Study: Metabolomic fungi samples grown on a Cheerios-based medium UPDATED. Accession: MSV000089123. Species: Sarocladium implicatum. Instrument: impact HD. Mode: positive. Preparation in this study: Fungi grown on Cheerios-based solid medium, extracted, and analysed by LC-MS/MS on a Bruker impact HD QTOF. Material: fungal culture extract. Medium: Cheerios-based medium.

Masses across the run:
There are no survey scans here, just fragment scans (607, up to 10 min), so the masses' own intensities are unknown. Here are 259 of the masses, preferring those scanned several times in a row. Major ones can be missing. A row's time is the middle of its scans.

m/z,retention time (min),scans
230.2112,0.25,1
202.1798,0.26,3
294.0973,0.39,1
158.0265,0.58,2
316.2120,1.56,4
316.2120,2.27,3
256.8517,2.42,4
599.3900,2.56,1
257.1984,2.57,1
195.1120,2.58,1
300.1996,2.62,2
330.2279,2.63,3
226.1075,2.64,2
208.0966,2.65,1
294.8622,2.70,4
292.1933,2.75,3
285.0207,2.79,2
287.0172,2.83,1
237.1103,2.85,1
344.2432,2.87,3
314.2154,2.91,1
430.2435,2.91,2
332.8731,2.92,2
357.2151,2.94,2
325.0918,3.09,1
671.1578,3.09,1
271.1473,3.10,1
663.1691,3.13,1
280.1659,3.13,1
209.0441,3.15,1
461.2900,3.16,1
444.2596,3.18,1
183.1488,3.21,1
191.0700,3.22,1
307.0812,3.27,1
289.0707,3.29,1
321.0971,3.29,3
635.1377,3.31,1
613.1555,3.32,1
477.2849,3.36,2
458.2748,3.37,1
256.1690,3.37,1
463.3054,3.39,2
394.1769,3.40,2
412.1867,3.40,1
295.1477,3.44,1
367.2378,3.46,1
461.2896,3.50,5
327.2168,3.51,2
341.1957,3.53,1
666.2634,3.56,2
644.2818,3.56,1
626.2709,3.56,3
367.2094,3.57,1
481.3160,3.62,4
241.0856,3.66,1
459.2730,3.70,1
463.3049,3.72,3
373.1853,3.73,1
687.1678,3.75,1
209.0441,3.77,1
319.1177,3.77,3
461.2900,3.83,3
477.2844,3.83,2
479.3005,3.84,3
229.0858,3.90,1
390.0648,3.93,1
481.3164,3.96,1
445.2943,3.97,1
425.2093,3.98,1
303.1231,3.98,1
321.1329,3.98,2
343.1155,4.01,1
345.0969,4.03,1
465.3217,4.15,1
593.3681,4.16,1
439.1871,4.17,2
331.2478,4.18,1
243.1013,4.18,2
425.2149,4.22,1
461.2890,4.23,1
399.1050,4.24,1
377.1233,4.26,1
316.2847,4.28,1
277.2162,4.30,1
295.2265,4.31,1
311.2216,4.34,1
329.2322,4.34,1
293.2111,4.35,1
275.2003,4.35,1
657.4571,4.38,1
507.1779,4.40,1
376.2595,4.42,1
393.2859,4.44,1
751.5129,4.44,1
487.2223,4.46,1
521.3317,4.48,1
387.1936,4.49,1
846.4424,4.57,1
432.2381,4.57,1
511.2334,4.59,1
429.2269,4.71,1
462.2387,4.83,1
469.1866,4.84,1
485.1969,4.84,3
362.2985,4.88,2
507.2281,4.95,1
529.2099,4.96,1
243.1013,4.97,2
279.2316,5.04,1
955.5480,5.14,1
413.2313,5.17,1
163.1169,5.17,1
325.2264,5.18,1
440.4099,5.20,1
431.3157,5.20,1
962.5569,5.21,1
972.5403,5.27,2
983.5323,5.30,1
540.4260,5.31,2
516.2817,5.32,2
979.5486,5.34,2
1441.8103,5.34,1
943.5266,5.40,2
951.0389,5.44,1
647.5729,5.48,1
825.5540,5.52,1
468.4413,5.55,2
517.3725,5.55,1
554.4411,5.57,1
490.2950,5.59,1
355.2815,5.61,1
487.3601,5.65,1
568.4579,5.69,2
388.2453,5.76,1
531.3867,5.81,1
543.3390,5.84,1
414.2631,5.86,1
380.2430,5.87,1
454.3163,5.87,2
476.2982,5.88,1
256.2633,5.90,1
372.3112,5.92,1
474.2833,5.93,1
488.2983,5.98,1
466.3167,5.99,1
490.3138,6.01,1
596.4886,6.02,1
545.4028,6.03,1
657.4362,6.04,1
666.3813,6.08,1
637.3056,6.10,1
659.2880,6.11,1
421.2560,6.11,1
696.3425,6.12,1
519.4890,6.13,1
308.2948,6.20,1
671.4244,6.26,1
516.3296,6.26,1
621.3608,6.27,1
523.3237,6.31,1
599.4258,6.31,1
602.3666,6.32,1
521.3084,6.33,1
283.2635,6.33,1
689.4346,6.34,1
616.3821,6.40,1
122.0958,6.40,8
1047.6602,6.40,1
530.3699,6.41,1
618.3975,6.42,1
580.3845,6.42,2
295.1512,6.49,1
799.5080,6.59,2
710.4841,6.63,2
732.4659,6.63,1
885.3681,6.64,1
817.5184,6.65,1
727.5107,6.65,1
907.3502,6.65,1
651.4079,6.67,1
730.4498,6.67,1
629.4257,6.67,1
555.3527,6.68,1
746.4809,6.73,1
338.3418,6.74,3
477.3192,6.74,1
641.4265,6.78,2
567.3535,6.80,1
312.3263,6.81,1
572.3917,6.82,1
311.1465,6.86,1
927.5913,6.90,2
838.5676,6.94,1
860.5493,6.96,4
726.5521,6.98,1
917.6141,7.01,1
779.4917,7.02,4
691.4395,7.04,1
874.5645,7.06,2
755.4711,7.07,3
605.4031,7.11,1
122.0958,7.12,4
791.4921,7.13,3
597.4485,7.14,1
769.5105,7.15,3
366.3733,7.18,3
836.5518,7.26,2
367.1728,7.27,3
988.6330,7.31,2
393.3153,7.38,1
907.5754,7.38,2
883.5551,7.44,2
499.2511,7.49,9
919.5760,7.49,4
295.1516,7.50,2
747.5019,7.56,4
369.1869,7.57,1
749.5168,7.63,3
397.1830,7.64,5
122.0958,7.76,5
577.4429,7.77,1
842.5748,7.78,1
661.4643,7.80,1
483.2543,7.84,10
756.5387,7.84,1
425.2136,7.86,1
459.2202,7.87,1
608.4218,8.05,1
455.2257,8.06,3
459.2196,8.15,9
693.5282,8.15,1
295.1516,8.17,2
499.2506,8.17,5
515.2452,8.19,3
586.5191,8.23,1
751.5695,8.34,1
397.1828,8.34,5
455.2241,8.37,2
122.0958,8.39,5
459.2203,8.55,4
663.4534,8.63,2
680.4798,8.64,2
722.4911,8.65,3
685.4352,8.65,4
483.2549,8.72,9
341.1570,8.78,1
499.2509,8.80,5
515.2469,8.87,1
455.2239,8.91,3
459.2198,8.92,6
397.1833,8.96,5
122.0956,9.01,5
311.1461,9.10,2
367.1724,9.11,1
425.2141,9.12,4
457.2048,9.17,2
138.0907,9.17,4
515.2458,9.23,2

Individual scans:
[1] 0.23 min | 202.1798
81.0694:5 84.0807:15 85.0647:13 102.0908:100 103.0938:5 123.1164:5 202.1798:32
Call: 4-Hydroxy-1-(2-hydroxyethyl)-2,2,6,6-tetramethylpiperidine, C11H23NO2, [M+H]+, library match (level 2). SMILES N1(CCO)C(C)(C)CC(O)CC1(C)C.
Assigned peaks:
81.0694 C6H9+
84.0807 C5H10N+ tetrahydropyridinium (piperidine type)
85.0647 C5H9O+
102.0908 C5H12NO+
123.1164 C9H15+
202.1798 precursor

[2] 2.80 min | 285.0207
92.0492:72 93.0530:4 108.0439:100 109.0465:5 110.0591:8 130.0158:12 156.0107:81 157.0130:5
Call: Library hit: Sulfachloropyridazine; C10H9ClN4O2S; [M+H]+; Nc1ccc(S(=O)(=O)Nc2ccc(Cl)nn2)cc1.
Assigned peaks:
92.0492 C6H6N+ (piece *c1ccc(N)cc1)
108.0439 C6H6NO+
110.0591 C6H8NO+
130.0158 C4H5ClN3+ (piece *Nc1ccc(Cl)nn1)
156.0107 C6H6NO2S+ (piece *S(=O)(=O)c1ccc(N)cc1)

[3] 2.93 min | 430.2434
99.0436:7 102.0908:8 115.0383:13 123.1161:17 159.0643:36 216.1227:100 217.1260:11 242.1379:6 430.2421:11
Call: [M+H]+ of C21H35NO8, probably COC(=O)CCC(=O)OCCN1C(C)(C)CC(OC(=O)CCC(=O)OC)CC1(C)C. Estimated probability 0.78.
Assigned peaks:
99.0436 C5H7O2+
102.0908 C5H12NO+
115.0383 C5H7O3+ (piece *C(=O)CCC(=O)OC)
123.1161 C9H15+
159.0643 C7H11O4+ (piece *CCOC(=O)CCC(=O)OC)
216.1227 C10H18NO4+
242.1379 C12H20NO4+
430.2421 precursor
Candidates for C21H35NO8 [M+H]+, with the chance of each:
COC(=O)CCC(=O)OCCN1C(C)(C)CC(OC(=O)CCC(=O)OC)CC1(C)C: 78%
not listed: 22%

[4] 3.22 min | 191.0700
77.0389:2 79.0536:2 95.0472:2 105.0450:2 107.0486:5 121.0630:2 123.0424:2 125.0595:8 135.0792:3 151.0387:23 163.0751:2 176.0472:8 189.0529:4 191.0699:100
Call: Tentatively Altechromone A, Cc1cc(=O)c2c(C)cc(O)cc2o1 (C11H10O3, [M+H]+). Estimated probability 0.52.
Assigned peaks:
77.0389 C6H5+
79.0536 C6H7+
107.0486 C7H7O+ loss of C4H4O2
125.0595 C7H9O2+ loss of C4H2O
135.0792 C9H11O+ loss of C2O2
151.0387 C8H7O3+ loss of C3H4
163.0751 C10H11O2+ loss of CO
176.0472 C10H8O3+•
191.0699 precursor
Candidates for C11H10O3 [M+H]+, with the chance of each:
Altechromone A, Cc1cc(=O)c2c(C)cc(O)cc2o1: 52%
7-Hydroxy-3,5-dimethyl-1H-isochromen-1-one, Cc1cc2c(C)cc(O)cc2c(=O)o1: 7%
6-hydroxy-2,7-dimethylchromen-4-one, Cc1cc(=O)c2cc(O)c(C)cc2o1: 7%
7-hydroxy-2,8-dimethylchromen-4-one, Cc1cc(=O)c2ccc(O)c(C)c2o1: 7%
not listed: 27%

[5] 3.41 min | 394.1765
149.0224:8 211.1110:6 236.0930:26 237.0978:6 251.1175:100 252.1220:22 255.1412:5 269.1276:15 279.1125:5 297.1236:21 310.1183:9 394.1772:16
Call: Tentatively Fumindoline B, COc1ccc2c(c1)[nH]c1c(C=C(C)C)nc(C(=O)N3CCCC3C(=O)O)cc12 (C22H23N3O4, [M+H]+). Estimated probability 0.62. Class: Harmala alkaloids.
Assigned peaks:
149.0224 C8H5O3+
211.1110 C15H15O+
236.0930 C15H12N2O+•
251.1175 C16H15N2O+
269.1276 C16H17N2O2+
279.1125 C17H15N2O2+
297.1236 C17H17N2O3+ loss of C5H7NO
310.1183 C17H16N3O3+ loss of C5H8O
394.1772 precursor
Candidates for C22H23N3O4 [M+H]+, with the chance of each:
Fumindoline B, COc1ccc2c(c1)[nH]c1c(C=C(C)C)nc(C(=O)N3CCCC3C(=O)O)cc12: 62%
not listed: 38%

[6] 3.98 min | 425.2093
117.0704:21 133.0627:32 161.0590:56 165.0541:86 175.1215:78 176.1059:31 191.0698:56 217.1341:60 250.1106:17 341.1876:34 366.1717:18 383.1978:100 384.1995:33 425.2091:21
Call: Level 3: C24H28N2O5 | [M+H]+ | Brasiliamide D or isomer | COc1cc(CC2CN(C(C)=O)C(Cc3ccccc3)CN2C(C)=O)cc2c1OCO2.
Assigned peaks:
117.0704 C9H9+
161.0590 C10H9O2+
165.0541 C9H9O3+
175.1215 C11H15N2+
176.1059 C11H14NO+
191.0698 C11H11O3+
217.1341 C13H17N2O+
250.1106 C16H14N2O+•
383.1978 C22H27N2O4+ loss of C2H2O
425.2091 precursor

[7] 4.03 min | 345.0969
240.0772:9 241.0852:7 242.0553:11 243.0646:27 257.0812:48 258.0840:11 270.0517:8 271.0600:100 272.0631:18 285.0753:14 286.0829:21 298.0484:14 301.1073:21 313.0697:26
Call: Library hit: Trypacidin; C18H16O7; [M+H]+; COC(=O)C1=CC(=O)C=C(OC)C12Oc1cc(C)cc(OC)c1C2=O.
Assigned peaks:
241.0852 C15H13O3+
242.0553 C14H10O4+•
243.0646 C14H11O4+
257.0812 C15H13O4+ loss of C3H4O3
271.0600 C15H11O5+ loss of C3H6O2
285.0753 C16H13O5+ (piece *C1=CC(=O)C=C(OC)C12Oc1cc(C)cc(OC)c1C2=O)
286.0829 C16H14O5+•
298.0484 C16H10O6+•
301.1073 C17H17O5+ loss of CO2
313.0697 C17H13O6+ loss of CH4O

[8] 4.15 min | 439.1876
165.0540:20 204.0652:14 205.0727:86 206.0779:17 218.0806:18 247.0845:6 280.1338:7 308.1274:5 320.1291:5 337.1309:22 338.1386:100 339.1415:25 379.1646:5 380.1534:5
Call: Brasiliamide A, C24H26N2O6, [M+H]+, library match (level 2). SMILES COc1cc(CC(=CNC(C)=O)N(CC(=O)Cc2ccccc2)C(C)=O)cc2c1OCO2.
Assigned peaks:
165.0540 C9H9O3+ (piece *Cc1cc(OC)c2c(c1)OCO2)
204.0652 C11H10NO3+
205.0727 C11H11NO3+•
218.0806 C12H12NO3+
247.0845 C16H11N2O+
280.1338 C18H18NO2+
308.1274 C19H18NO3+
337.1309 C23H17N2O+
338.1386 C20H20NO4+
379.1646 C22H23N2O4+ loss of C2H4O2

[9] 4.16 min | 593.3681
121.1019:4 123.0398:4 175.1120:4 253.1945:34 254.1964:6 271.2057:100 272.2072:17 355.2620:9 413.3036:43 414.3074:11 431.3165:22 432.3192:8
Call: Tentatively CC1C2C(CC3C4CC=C5CC(O)CCC5(C)C4CCC32C)OC12CCC(C)(COC1OC(CO)C(O)C(O)C1O)O2 or a related isomer (C33H52O9, [M+H]+). Estimated probability 0.50.
Assigned peaks:
121.1019 C9H13+
175.1120 C12H15O+
253.1945 C19H25+
271.2057 C19H27O+
355.2620 C24H35O2+
413.3036 C27H41O3+
431.3165 C27H43O4+

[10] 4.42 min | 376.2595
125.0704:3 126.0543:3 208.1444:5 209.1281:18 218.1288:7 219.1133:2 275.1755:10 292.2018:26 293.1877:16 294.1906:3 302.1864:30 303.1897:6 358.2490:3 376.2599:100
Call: [M+H]+ of C21H33N3O3, probably CC(C)(C)C(=O)Nc1cc(NC(=O)C(C)(C)C)cc(NC(=O)C(C)(C)C)c1. Estimated probability 0.71.
Assigned peaks:
125.0704 C6H9N2O+
126.0543 C6H8NO2+
208.1444 C11H18N3O+
209.1281 C11H17N2O2+
218.1288 C12H16N3O+
219.1133 C12H15N2O2+
275.1755 C16H23N2O2+ (piece *c1cc(NC(=O)C(C)(C)C)cc(NC(=O)C(C)(C)C)c1)
292.2018 C16H26N3O2+ (piece *Nc1cc(NC(=O)C(C)(C)C)cc(NC(=O)C(C)(C)C)c1)
302.1864 C17H24N3O2+ loss of C4H10O
358.2490 C21H32N3O2+ loss of H2O
376.2599 precursor
Candidates for C21H33N3O3 [M+H]+, with the chance of each:
CC(C)(C)C(=O)Nc1cc(NC(=O)C(C)(C)C)cc(NC(=O)C(C)(C)C)c1: 71%
not listed: 29%

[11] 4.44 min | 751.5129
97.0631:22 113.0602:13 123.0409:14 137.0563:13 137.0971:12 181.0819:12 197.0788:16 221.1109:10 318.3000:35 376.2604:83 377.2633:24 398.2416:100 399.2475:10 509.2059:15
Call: Appears at about the same time as scan 10, and together they fit one molecule, C21H33N3O3, as [M+H]+ there and [2M+H]+ here. Tentatively CC(C)(C)C(=O)Nc1cc(NC(=O)C(C)(C)C)cc(NC(=O)C(C)(C)C)c1 (C21H33N3O3, [2M+H]+). Another ion of the same compound would help confirm this. Estimated probability 0.53.
Assigned peaks:
113.0602 C6H9O2+
318.3000 C18H40NO3+
398.2416 C23H32N3O3+

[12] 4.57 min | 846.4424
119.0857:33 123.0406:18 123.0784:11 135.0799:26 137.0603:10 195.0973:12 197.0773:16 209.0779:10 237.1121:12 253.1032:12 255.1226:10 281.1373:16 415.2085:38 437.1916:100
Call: Tentatively Eplerenone, COC(=O)C1CC2=CC(=O)CCC2(C)C23OC2CC2(C)C(CCC24CCC(=O)O4)C13 (C24H30O6, [2M+NH4]+). Another ion of the same compound would help confirm this. Estimated probability 0.50.
Assigned peaks:
119.0857 C9H11+
135.0799 C9H11O+
237.1121 C13H17O4+
255.1226 C13H19O5+
281.1373 C15H21O5+
415.2085 C24H31O6+

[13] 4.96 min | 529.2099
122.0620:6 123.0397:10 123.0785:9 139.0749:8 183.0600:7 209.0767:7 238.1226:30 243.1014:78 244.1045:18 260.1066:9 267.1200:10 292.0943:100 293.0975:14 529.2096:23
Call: Asperphenamate, O=C(NC(COC(=O)C(Cc1ccccc1)NC(=O)c1ccccc1)Cc1ccccc1)c1ccccc1; C32H30N2O4, [M+Na]+. No standard was run. Estimated probability 0.96.
Assigned peaks:
139.0749 C8H11O2+
209.0767 C9H14NaO4+
238.1226 C16H16NO+ (piece *CC(Cc1ccccc1)NC(=O)c1ccccc1)
243.1014 C15H15O3+
260.1066 C18H14NO+
267.1200 C15H18NNaO2+•
529.2096 precursor
Candidates for C32H30N2O4 [M+Na]+, with the chance of each:
Asperphenamate, O=C(NC(COC(=O)C(Cc1ccccc1)NC(=O)c1ccccc1)Cc1ccccc1)c1ccccc1: 96%
not listed: 4%

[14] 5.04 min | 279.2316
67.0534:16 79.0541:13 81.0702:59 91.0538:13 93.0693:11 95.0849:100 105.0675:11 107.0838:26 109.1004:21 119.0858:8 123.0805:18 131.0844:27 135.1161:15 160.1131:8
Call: Level 3: C18H30O2 | [M+H]+ | FA 18:3 or isomer. The chain is known only by its carbons and double bonds.
Assigned peaks:
67.0534 C5H7+
79.0541 C6H7+
81.0702 C6H9+
91.0538 C7H7+
93.0693 C7H9+
95.0849 C7H11+
109.1004 C8H13+
119.0858 C9H11+
131.0844 C10H11+
135.1161 C10H15+

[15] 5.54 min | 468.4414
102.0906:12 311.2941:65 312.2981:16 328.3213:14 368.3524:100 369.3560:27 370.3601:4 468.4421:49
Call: Tentatively CCCCCCCCCCCCCCCCCC(=O)OCCN1C(C)(C)CC(O)CC1(C)C or a related isomer (C29H57NO3, [M+H]+). Estimated probability 0.63.
Assigned peaks:
102.0906 C5H12NO+
311.2941 C20H39O2+
328.3213 C20H42NO2+
368.3524 C23H46NO2+
468.4421 precursor

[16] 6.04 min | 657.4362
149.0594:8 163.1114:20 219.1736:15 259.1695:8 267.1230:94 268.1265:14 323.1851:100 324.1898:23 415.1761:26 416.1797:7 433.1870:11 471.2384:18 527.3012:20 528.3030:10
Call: Tentatively CC(C)(C)c1cc(CCC(=O)OCC(CO)(CO)COC(=O)CCc2cc(C(C)(C)C)c(O)c(C(C)(C)C)c2)cc(C(C)(C)C)c1O (C39H60O8, [M+H]+). Estimated probability 0.64.
Assigned peaks:
149.0594 C9H9O2+
163.1114 C11H15O+
219.1736 C15H23O+
259.1695 C17H23O2+
267.1230 C14H19O5+
323.1851 C18H27O5+
415.1761 C23H27O7+
433.1870 C23H29O8+
471.2384 C27H35O7+
527.3012 C31H43O7+
Candidates for C39H60O8 [M+H]+, with the chance of each:
CC(C)(C)c1cc(CCC(=O)OCC(CO)(CO)COC(=O)CCc2cc(C(C)(C)C)c(O)c(C(C)(C)C)c2)cc(C(C)(C)C)c1O: 64%
CC(C)(C)c1cc(CCC(=O)OCC(C)(COC(=O)CCc2cc(C(C)(C)C)c(O)c(C(C)(C)C)c2)C(O)O)cc(C(C)(C)C)c1O: 7%
not listed: 29%

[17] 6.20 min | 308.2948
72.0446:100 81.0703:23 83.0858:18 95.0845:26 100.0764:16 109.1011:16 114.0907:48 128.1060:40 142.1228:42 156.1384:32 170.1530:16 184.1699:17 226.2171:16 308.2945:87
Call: Tentatively the lipid FA 18:2 amide of dimethylamine (C20H37NO, [M+H]+). Estimated probability 0.59.
Assigned peaks:
72.0446 C3H6NO+
81.0703 C6H9+
83.0858 C6H11+
95.0845 C7H11+
100.0764 C5H10NO+
109.1011 C8H13+
114.0907 C6H12NO+
128.1060 C7H14NO+
142.1228 C8H16NO+
156.1384 C9H18NO+
170.1530 C10H20NO+
184.1699 C11H22NO+
226.2171 C14H28NO+ loss of C6H10
308.2945 precursor

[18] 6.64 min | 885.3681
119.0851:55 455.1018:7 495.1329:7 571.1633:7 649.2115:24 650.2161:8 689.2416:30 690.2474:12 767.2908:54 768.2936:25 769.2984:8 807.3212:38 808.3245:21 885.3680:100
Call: Tentatively CC(C)(c1ccccc1)c1ccc(OP2(=O)OCC3(CO2)COP(=O)(Oc2ccc(C(C)(C)c4ccccc4)cc2C(C)(C)c2ccccc2)OC3)c(C(C)(C)c2ccccc2)c1 (C53H58O8P2, [M+H]+). Estimated probability 0.55.
Assigned peaks:
119.0851 C9H11+
807.3212 C47H53O8P2+ loss of C6H6
808.3245 C47H54O8P2+•
885.3680 precursor
Candidates for C53H58O8P2 [M+H]+, with the chance of each:
CC(C)(c1ccccc1)c1ccc(OP2(=O)OCC3(CO2)COP(=O)(Oc2ccc(C(C)(C)c4ccccc4)cc2C(C)(C)c2ccccc2)OC3)c(C(C)(C)c2ccccc2)c1: 55%
not listed: 45%

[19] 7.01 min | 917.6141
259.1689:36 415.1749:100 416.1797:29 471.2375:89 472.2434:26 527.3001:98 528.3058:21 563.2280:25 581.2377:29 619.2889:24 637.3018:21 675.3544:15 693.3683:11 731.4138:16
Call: [M+H]+ of C56H84O10, probably CC(C)(C)c1cc(CCC(=O)OCC(CO)(COC(=O)CCc2cc(C(C)(C)C)c(O)c(C(C)(C)C)c2)COC(=O)CCc2cc(C(C)(C)C)c(O)c(C(C)(C)C)c2)cc(C(C)(C)C)c1O. Estimated probability 0.71.
Assigned peaks:
259.1689 C17H23O2+
415.1749 C23H27O7+
471.2375 C27H35O7+
527.3001 C31H43O7+
563.2280 C32H35O9+
581.2377 C32H37O10+
619.2889 C36H43O9+
637.3018 C36H45O10+
675.3544 C40H51O9+
731.4138 C44H59O9+
Candidates for C56H84O10 [M+H]+, with the chance of each:
CC(C)(C)c1cc(CCC(=O)OCC(CO)(COC(=O)CCc2cc(C(C)(C)C)c(O)c(C(C)(C)C)c2)COC(=O)CCc2cc(C(C)(C)C)c(O)c(C(C)(C)C)c2)cc(C(C)(C)C)c1O: 71%
not listed: 29%

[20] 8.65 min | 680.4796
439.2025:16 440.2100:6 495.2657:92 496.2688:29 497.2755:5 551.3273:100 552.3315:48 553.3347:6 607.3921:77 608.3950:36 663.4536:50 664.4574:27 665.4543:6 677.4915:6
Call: [M+NH4]+ of C42H63O4P, probably Tris(2,4-di-tert-butylphenyl)phosphate, CC(C)(C)c1ccc(OP(=O)(Oc2ccc(C(C)(C)C)cc2C(C)(C)C)Oc2ccc(C(C)(C)C)cc2C(C)(C)C)c(C(C)(C)C)c1. Estimated probability 0.82.
Assigned peaks:
439.2025 C26H32O4P+
495.2657 C30H40O4P+
551.3273 C34H48O4P+
607.3921 C38H56O4P+ loss of C4H11N
663.4536 C42H64O4P+ loss of NH3
664.4574 C42H65O4P+•
Candidates for C42H63O4P [M+NH4]+, with the chance of each:
Tris(2,4-di-tert-butylphenyl)phosphate, CC(C)(C)c1ccc(OP(=O)(Oc2ccc(C(C)(C)C)cc2C(C)(C)C)Oc2ccc(C(C)(C)C)cc2C(C)(C)C)c(C(C)(C)C)c1: 82%
not listed: 18%

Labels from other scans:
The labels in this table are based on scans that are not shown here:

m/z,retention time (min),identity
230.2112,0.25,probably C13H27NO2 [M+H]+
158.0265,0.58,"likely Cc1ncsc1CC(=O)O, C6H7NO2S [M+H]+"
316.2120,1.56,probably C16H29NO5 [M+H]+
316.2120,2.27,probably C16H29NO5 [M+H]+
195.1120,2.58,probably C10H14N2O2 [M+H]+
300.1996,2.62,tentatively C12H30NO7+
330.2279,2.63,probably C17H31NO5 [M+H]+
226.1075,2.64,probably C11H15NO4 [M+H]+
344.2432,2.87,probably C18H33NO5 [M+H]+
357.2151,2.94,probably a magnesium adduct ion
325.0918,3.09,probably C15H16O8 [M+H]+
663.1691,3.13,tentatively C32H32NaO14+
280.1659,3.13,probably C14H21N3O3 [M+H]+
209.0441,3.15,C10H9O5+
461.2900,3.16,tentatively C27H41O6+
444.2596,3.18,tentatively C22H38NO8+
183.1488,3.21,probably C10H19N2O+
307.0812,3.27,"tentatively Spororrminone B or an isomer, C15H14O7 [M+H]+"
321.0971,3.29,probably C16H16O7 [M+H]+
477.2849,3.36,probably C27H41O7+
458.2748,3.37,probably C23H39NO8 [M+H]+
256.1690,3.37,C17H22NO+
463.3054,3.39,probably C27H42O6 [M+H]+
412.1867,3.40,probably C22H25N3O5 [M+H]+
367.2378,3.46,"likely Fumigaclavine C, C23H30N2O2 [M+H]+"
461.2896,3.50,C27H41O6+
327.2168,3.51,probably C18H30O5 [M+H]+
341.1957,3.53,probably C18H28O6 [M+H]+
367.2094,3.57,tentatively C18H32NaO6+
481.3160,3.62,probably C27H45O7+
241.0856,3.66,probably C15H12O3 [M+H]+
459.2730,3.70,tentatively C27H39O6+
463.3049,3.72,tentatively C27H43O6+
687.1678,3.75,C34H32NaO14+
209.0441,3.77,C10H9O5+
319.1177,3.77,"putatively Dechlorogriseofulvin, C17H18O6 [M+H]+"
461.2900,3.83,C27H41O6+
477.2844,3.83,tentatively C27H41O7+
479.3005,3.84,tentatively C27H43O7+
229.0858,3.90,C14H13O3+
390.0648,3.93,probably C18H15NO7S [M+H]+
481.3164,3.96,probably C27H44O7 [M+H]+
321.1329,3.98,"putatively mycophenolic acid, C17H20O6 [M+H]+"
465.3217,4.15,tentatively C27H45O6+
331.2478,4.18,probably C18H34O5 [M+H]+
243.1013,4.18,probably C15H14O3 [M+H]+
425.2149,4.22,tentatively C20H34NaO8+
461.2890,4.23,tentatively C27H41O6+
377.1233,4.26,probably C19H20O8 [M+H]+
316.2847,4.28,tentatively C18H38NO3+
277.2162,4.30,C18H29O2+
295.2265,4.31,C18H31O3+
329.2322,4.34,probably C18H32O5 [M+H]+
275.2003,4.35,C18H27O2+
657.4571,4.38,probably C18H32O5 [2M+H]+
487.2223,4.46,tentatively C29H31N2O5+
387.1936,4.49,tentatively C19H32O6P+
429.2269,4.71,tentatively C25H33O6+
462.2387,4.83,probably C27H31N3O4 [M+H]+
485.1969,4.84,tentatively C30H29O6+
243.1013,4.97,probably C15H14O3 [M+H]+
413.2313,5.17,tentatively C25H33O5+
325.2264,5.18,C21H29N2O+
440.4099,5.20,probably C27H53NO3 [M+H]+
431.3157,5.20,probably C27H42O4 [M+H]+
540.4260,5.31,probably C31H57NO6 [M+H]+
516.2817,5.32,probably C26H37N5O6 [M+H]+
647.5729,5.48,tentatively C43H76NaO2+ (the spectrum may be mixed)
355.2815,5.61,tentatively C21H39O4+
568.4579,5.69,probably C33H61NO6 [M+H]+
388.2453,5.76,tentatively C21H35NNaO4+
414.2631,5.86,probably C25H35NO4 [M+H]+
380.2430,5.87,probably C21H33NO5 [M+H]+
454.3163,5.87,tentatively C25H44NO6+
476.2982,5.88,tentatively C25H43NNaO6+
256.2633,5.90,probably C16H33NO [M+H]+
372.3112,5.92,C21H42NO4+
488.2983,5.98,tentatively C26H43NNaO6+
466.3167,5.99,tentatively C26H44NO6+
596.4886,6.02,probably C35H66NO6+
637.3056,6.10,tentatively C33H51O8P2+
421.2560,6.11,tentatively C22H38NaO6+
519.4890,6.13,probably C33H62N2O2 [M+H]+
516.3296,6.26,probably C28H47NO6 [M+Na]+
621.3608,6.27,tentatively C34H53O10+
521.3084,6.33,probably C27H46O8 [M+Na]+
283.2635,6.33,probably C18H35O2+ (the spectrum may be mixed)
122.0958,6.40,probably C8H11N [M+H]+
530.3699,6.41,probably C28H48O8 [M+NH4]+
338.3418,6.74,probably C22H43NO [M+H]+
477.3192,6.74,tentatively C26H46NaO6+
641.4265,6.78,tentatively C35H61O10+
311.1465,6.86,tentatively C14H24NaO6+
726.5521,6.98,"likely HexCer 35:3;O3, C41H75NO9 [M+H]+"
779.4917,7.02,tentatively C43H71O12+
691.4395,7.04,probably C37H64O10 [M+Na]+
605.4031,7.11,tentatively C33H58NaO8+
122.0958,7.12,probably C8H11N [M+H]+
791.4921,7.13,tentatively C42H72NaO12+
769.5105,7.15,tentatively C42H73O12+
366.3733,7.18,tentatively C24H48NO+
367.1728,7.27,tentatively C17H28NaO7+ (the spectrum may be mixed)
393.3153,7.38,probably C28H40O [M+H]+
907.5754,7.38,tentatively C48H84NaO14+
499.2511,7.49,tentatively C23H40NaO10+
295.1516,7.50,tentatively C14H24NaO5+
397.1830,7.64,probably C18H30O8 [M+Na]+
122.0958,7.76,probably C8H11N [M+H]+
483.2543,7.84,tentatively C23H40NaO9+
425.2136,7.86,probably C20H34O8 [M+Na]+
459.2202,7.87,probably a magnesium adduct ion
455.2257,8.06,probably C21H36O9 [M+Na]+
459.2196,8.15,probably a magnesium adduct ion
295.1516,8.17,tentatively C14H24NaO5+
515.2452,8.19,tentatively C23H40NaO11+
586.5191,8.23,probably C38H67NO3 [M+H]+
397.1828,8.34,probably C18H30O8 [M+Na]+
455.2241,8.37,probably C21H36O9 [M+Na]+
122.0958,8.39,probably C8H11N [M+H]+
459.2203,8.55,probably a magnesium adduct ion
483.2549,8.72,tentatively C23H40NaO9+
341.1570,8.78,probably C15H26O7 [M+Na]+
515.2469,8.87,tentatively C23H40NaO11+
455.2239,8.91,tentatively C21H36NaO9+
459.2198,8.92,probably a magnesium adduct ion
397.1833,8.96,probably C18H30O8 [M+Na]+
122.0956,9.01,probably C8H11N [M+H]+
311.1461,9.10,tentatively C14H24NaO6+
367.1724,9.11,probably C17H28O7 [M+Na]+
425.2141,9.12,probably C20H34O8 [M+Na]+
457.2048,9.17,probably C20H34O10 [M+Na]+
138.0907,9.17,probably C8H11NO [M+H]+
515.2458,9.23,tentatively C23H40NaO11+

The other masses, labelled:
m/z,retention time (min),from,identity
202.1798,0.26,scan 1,"putatively 4-Hydroxy-1-(2-hydroxyethyl)-2,2,6,6-tetramethylpiperidine, C11H23NO2 [M+H]+, usually a lab contaminant"
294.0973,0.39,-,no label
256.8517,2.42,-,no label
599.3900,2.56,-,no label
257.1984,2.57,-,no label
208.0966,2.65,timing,probably [M+H-H2O]+ of the molecule that gives 226.1075 (C11H15NO4)
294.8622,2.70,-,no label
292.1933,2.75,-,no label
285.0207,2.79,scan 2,"putatively Sulfachloropyridazine, C10H9ClN4O2S [M+H]+, often an added standard"
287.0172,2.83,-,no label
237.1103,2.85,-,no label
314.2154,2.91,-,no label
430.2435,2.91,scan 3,"likely COC(=O)CCC(=O)OCCN1C(C)(C)CC(OC(=O)CCC(=O)OC)CC1(C)C, C21H35NO8 [M+H]+, usually a lab contaminant"
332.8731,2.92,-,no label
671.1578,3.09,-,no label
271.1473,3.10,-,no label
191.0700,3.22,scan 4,"tentatively Altechromone A, C11H10O3 [M+H]+"
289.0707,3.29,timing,probably [M+H-H2O]+ of the molecule that gives 307.0812 (tentatively Spororrminone B or an isomer)
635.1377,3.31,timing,probably [2M+Na]+ of the molecule that gives 307.0812 (tentatively Spororrminone B or an isomer)
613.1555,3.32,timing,probably [2M+H]+ of the molecule that gives 307.0812 (tentatively Spororrminone B or an isomer)
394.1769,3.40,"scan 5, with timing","tentatively Fumindoline B, C22H23N3O4 [M+H]+, though it may just be [M+H-H2O]+ of the molecule that gives 412.1867 (C22H25N3O5)"
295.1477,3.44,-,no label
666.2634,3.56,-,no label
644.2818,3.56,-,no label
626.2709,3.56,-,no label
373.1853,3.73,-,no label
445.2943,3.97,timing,probably [M+H-2H2O]+ of the molecule that gives 481.3164 (C27H44O7)
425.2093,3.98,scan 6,"tentatively Brasiliamide D or an isomer, C24H28N2O5 [M+H]+"
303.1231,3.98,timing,probably [M+H-H2O]+ of the molecule that gives 321.1329 (putatively mycophenolic acid)
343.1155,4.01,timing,probably [M+Na]+ of the molecule that gives 321.1329 (putatively mycophenolic acid)
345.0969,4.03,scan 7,"putatively Trypacidin, C18H16O7 [M+H]+"
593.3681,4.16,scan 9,"tentatively CC1C2C(CC3C4CC=C5CC(O)CCC5(C)C4CCC32C)OC12CCC(C)(COC1OC(CO)C(O)C(O)C1O)O2 or an isomer, C33H52O9 [M+H]+"
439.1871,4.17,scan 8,"putatively Brasiliamide A, C24H26N2O6 [M+H]+"
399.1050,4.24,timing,probably [M+Na]+ of the molecule that gives 377.1233 (C19H20O8)
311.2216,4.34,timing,probably [M+H-H2O]+ of the molecule that gives 329.2322 (C18H32O5)
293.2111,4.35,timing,probably [M+H-2H2O]+ of the molecule that gives 329.2322 (C18H32O5)
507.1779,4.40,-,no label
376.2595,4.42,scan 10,"likely CC(C)(C)C(=O)Nc1cc(NC(=O)C(C)(C)C)cc(NC(=O)C(C)(C)C)c1, C21H33N3O3 [M+H]+, usually a lab contaminant"
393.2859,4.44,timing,"probably [M+NH4]+ of the molecule that gives 376.2595 (C21H33N3O3), usually a lab contaminant"
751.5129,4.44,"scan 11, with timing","probably [2M+H]+ of the molecule that gives 376.2595 (C21H33N3O3), usually a lab contaminant"
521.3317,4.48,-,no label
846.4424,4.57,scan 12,"tentatively Eplerenone, C24H30O6 [2M+NH4]+"
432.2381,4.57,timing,probably [M+NH4]+ of the molecule that gives 846.4424 (tentatively Eplerenone)
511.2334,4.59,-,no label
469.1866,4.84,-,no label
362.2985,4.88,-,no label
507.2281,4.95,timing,probably [M+H]+ of the molecule that gives 529.2099 (Asperphenamate)
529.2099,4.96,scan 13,"Asperphenamate, C32H30N2O4 [M+Na]+"
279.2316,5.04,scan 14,"tentatively FA 18:3 or an isomer, C18H30O2 [M+H]+"
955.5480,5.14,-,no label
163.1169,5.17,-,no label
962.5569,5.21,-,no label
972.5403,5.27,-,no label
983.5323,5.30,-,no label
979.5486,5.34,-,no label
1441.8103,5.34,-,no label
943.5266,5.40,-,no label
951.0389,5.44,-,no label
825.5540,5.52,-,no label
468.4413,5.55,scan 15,"tentatively CCCCCCCCCCCCCCCCCC(=O)OCCN1C(C)(C)CC(O)CC1(C)C or an isomer, C29H57NO3 [M+H]+, usually a lab contaminant"
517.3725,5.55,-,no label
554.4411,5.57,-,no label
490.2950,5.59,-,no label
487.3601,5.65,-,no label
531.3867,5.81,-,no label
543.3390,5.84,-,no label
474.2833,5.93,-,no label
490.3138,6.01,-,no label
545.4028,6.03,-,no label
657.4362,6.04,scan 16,"tentatively CC(C)(C)c1cc(CCC(=O)OCC(CO)(CO)COC(=O)CCc2cc(C(C)(C)C)c(O)c(C(C)(C)C)c2)cc(C(C)(C)C)c1O, C39H60O8 [M+H]+, usually a lab contaminant"
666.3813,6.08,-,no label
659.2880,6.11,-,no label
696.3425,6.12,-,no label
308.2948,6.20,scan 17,"tentatively FA 18:2 amide of dimethylamine, C20H37NO [M+H]+"
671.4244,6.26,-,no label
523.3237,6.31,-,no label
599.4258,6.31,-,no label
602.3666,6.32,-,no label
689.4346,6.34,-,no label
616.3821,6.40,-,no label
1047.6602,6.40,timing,probably [2M+Na]+ of the molecule that gives 530.3699 (C28H48O8)
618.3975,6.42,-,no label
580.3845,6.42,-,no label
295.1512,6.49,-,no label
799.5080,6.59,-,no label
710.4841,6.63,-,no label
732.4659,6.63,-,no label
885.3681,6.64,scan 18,"tentatively CC(C)(c1ccccc1)c1ccc(OP2(=O)OCC3(CO2)COP(=O)(Oc2ccc(C(C)(C)c4ccccc4)cc2C(C)(C)c2ccccc2)OC3)c(C(C)(C)c2ccccc2)c1, C53H58O8P2 [M+H]+, usually a lab contaminant"
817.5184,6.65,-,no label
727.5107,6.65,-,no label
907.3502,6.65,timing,"probably [M+Na]+ of the molecule that gives 885.3681 (C53H58O8P2), usually a lab contaminant"
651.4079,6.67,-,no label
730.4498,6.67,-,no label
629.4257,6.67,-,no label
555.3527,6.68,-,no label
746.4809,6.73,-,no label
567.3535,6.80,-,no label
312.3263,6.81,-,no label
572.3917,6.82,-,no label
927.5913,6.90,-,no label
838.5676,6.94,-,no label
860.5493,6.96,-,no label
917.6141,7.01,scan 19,"likely CC(C)(C)c1cc(CCC(=O)OCC(CO)(COC(=O)CCc2cc(C(C)(C)C)c(O)c(C(C)(C)C)c2)COC(=O)CCc2cc(C(C)(C)C)c(O)c(C(C)(C)C)c2)cc(C(C)(C)C)c1O, C56H84O10 [M+H]+, usually a lab contaminant"
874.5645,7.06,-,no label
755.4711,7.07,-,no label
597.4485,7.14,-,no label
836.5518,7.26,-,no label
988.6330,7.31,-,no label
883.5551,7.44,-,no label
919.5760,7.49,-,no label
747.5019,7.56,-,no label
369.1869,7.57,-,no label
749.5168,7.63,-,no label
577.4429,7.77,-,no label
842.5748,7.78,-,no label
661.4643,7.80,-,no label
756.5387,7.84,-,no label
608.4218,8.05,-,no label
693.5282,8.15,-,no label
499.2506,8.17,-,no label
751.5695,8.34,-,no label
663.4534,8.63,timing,"probably [M+H]+ of the molecule that gives 680.4798 (likely Tris(2,4-di-tert-butylphenyl)phosphate), usually a lab contaminant"
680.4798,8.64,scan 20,"likely Tris(2,4-di-tert-butylphenyl)phosphate, C42H63O4P [M+NH4]+, usually a lab contaminant"
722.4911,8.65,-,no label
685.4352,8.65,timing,"probably [M+Na]+ of the molecule that gives 680.4798 (likely Tris(2,4-di-tert-butylphenyl)phosphate), usually a lab contaminant"
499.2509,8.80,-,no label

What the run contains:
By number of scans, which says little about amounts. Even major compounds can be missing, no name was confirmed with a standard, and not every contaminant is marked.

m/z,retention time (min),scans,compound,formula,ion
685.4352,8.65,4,"likely Tris(2,4-di-tert-butylphenyl)phosphate, usually a lab contaminant",C42H63O4P,probably [M+Na]+
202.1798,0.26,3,"putatively 4-Hydroxy-1-(2-hydroxyethyl)-2,2,6,6-tetramethylpiperidine, usually a lab contaminant",C11H23NO2,[M+H]+
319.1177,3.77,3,putatively Dechlorogriseofulvin,C17H18O6,[M+H]+
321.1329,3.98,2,putatively mycophenolic acid,C17H20O6,[M+H]+
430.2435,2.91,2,"likely COC(=O)CCC(=O)OCCN1C(C)(C)CC(OC(=O)CCC(=O)OC)CC1(C)C, usually a lab contaminant",C21H35NO8,[M+H]+
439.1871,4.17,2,putatively Brasiliamide A,C24H26N2O6,[M+H]+
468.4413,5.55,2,"tentatively CCCCCCCCCCCCCCCCCC(=O)OCCN1C(C)(C)CC(O)CC1(C)C or an isomer, usually a lab contaminant",C29H57NO3,[M+H]+
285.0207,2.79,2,"putatively Sulfachloropyridazine, often an added standard",C10H9ClN4O2S,[M+H]+
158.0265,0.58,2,likely Cc1ncsc1CC(=O)O,C6H7NO2S,[M+H]+
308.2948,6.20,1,tentatively FA 18:2 amide of dimethylamine,C20H37NO,[M+H]+
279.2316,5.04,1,tentatively FA 18:3 or an isomer,C18H30O2,[M+H]+
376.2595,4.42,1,"likely CC(C)(C)C(=O)Nc1cc(NC(=O)C(C)(C)C)cc(NC(=O)C(C)(C)C)c1, usually a lab contaminant",C21H33N3O3,[M+H]+
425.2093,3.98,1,tentatively Brasiliamide D or an isomer,C24H28N2O5,[M+H]+
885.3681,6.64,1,"tentatively CC(C)(c1ccccc1)c1ccc(OP2(=O)OCC3(CO2)COP(=O)(Oc2ccc(C(C)(C)c4ccccc4)cc2C(C)(C)c2ccccc2)OC3)c(C(C)(C)c2ccccc2)c1, usually a lab contaminant",C53H58O8P2,[M+H]+
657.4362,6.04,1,"tentatively CC(C)(C)c1cc(CCC(=O)OCC(CO)(CO)COC(=O)CCc2cc(C(C)(C)C)c(O)c(C(C)(C)C)c2)cc(C(C)(C)C)c1O, usually a lab contaminant",C39H60O8,[M+H]+
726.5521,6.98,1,likely HexCer 35:3;O3,C41H75NO9,[M+H]+
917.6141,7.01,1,"likely CC(C)(C)c1cc(CCC(=O)OCC(CO)(COC(=O)CCc2cc(C(C)(C)C)c(O)c(C(C)(C)C)c2)COC(=O)CCc2cc(C(C)(C)C)c(O)c(C(C)(C)C)c2)cc(C(C)(C)C)c1O, usually a lab contaminant",C56H84O10,[M+H]+
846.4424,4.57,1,tentatively Eplerenone,C24H30O6,[2M+NH4]+
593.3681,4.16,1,tentatively CC1C2C(CC3C4CC=C5CC(O)CCC5(C)C4CCC32C)OC12CCC(C)(COC1OC(CO)C(O)C(O)C1O)O2 or an isomer,C33H52O9,[M+H]+
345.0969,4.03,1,putatively Trypacidin,C18H16O7,[M+H]+
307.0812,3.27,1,tentatively Spororrminone B or an isomer,C15H14O7,[M+H]+
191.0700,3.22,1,tentatively Altechromone A,C11H10O3,[M+H]+
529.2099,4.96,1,Asperphenamate,C32H30N2O4,[M+Na]+
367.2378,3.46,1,likely Fumigaclavine C,C23H30N2O2,[M+H]+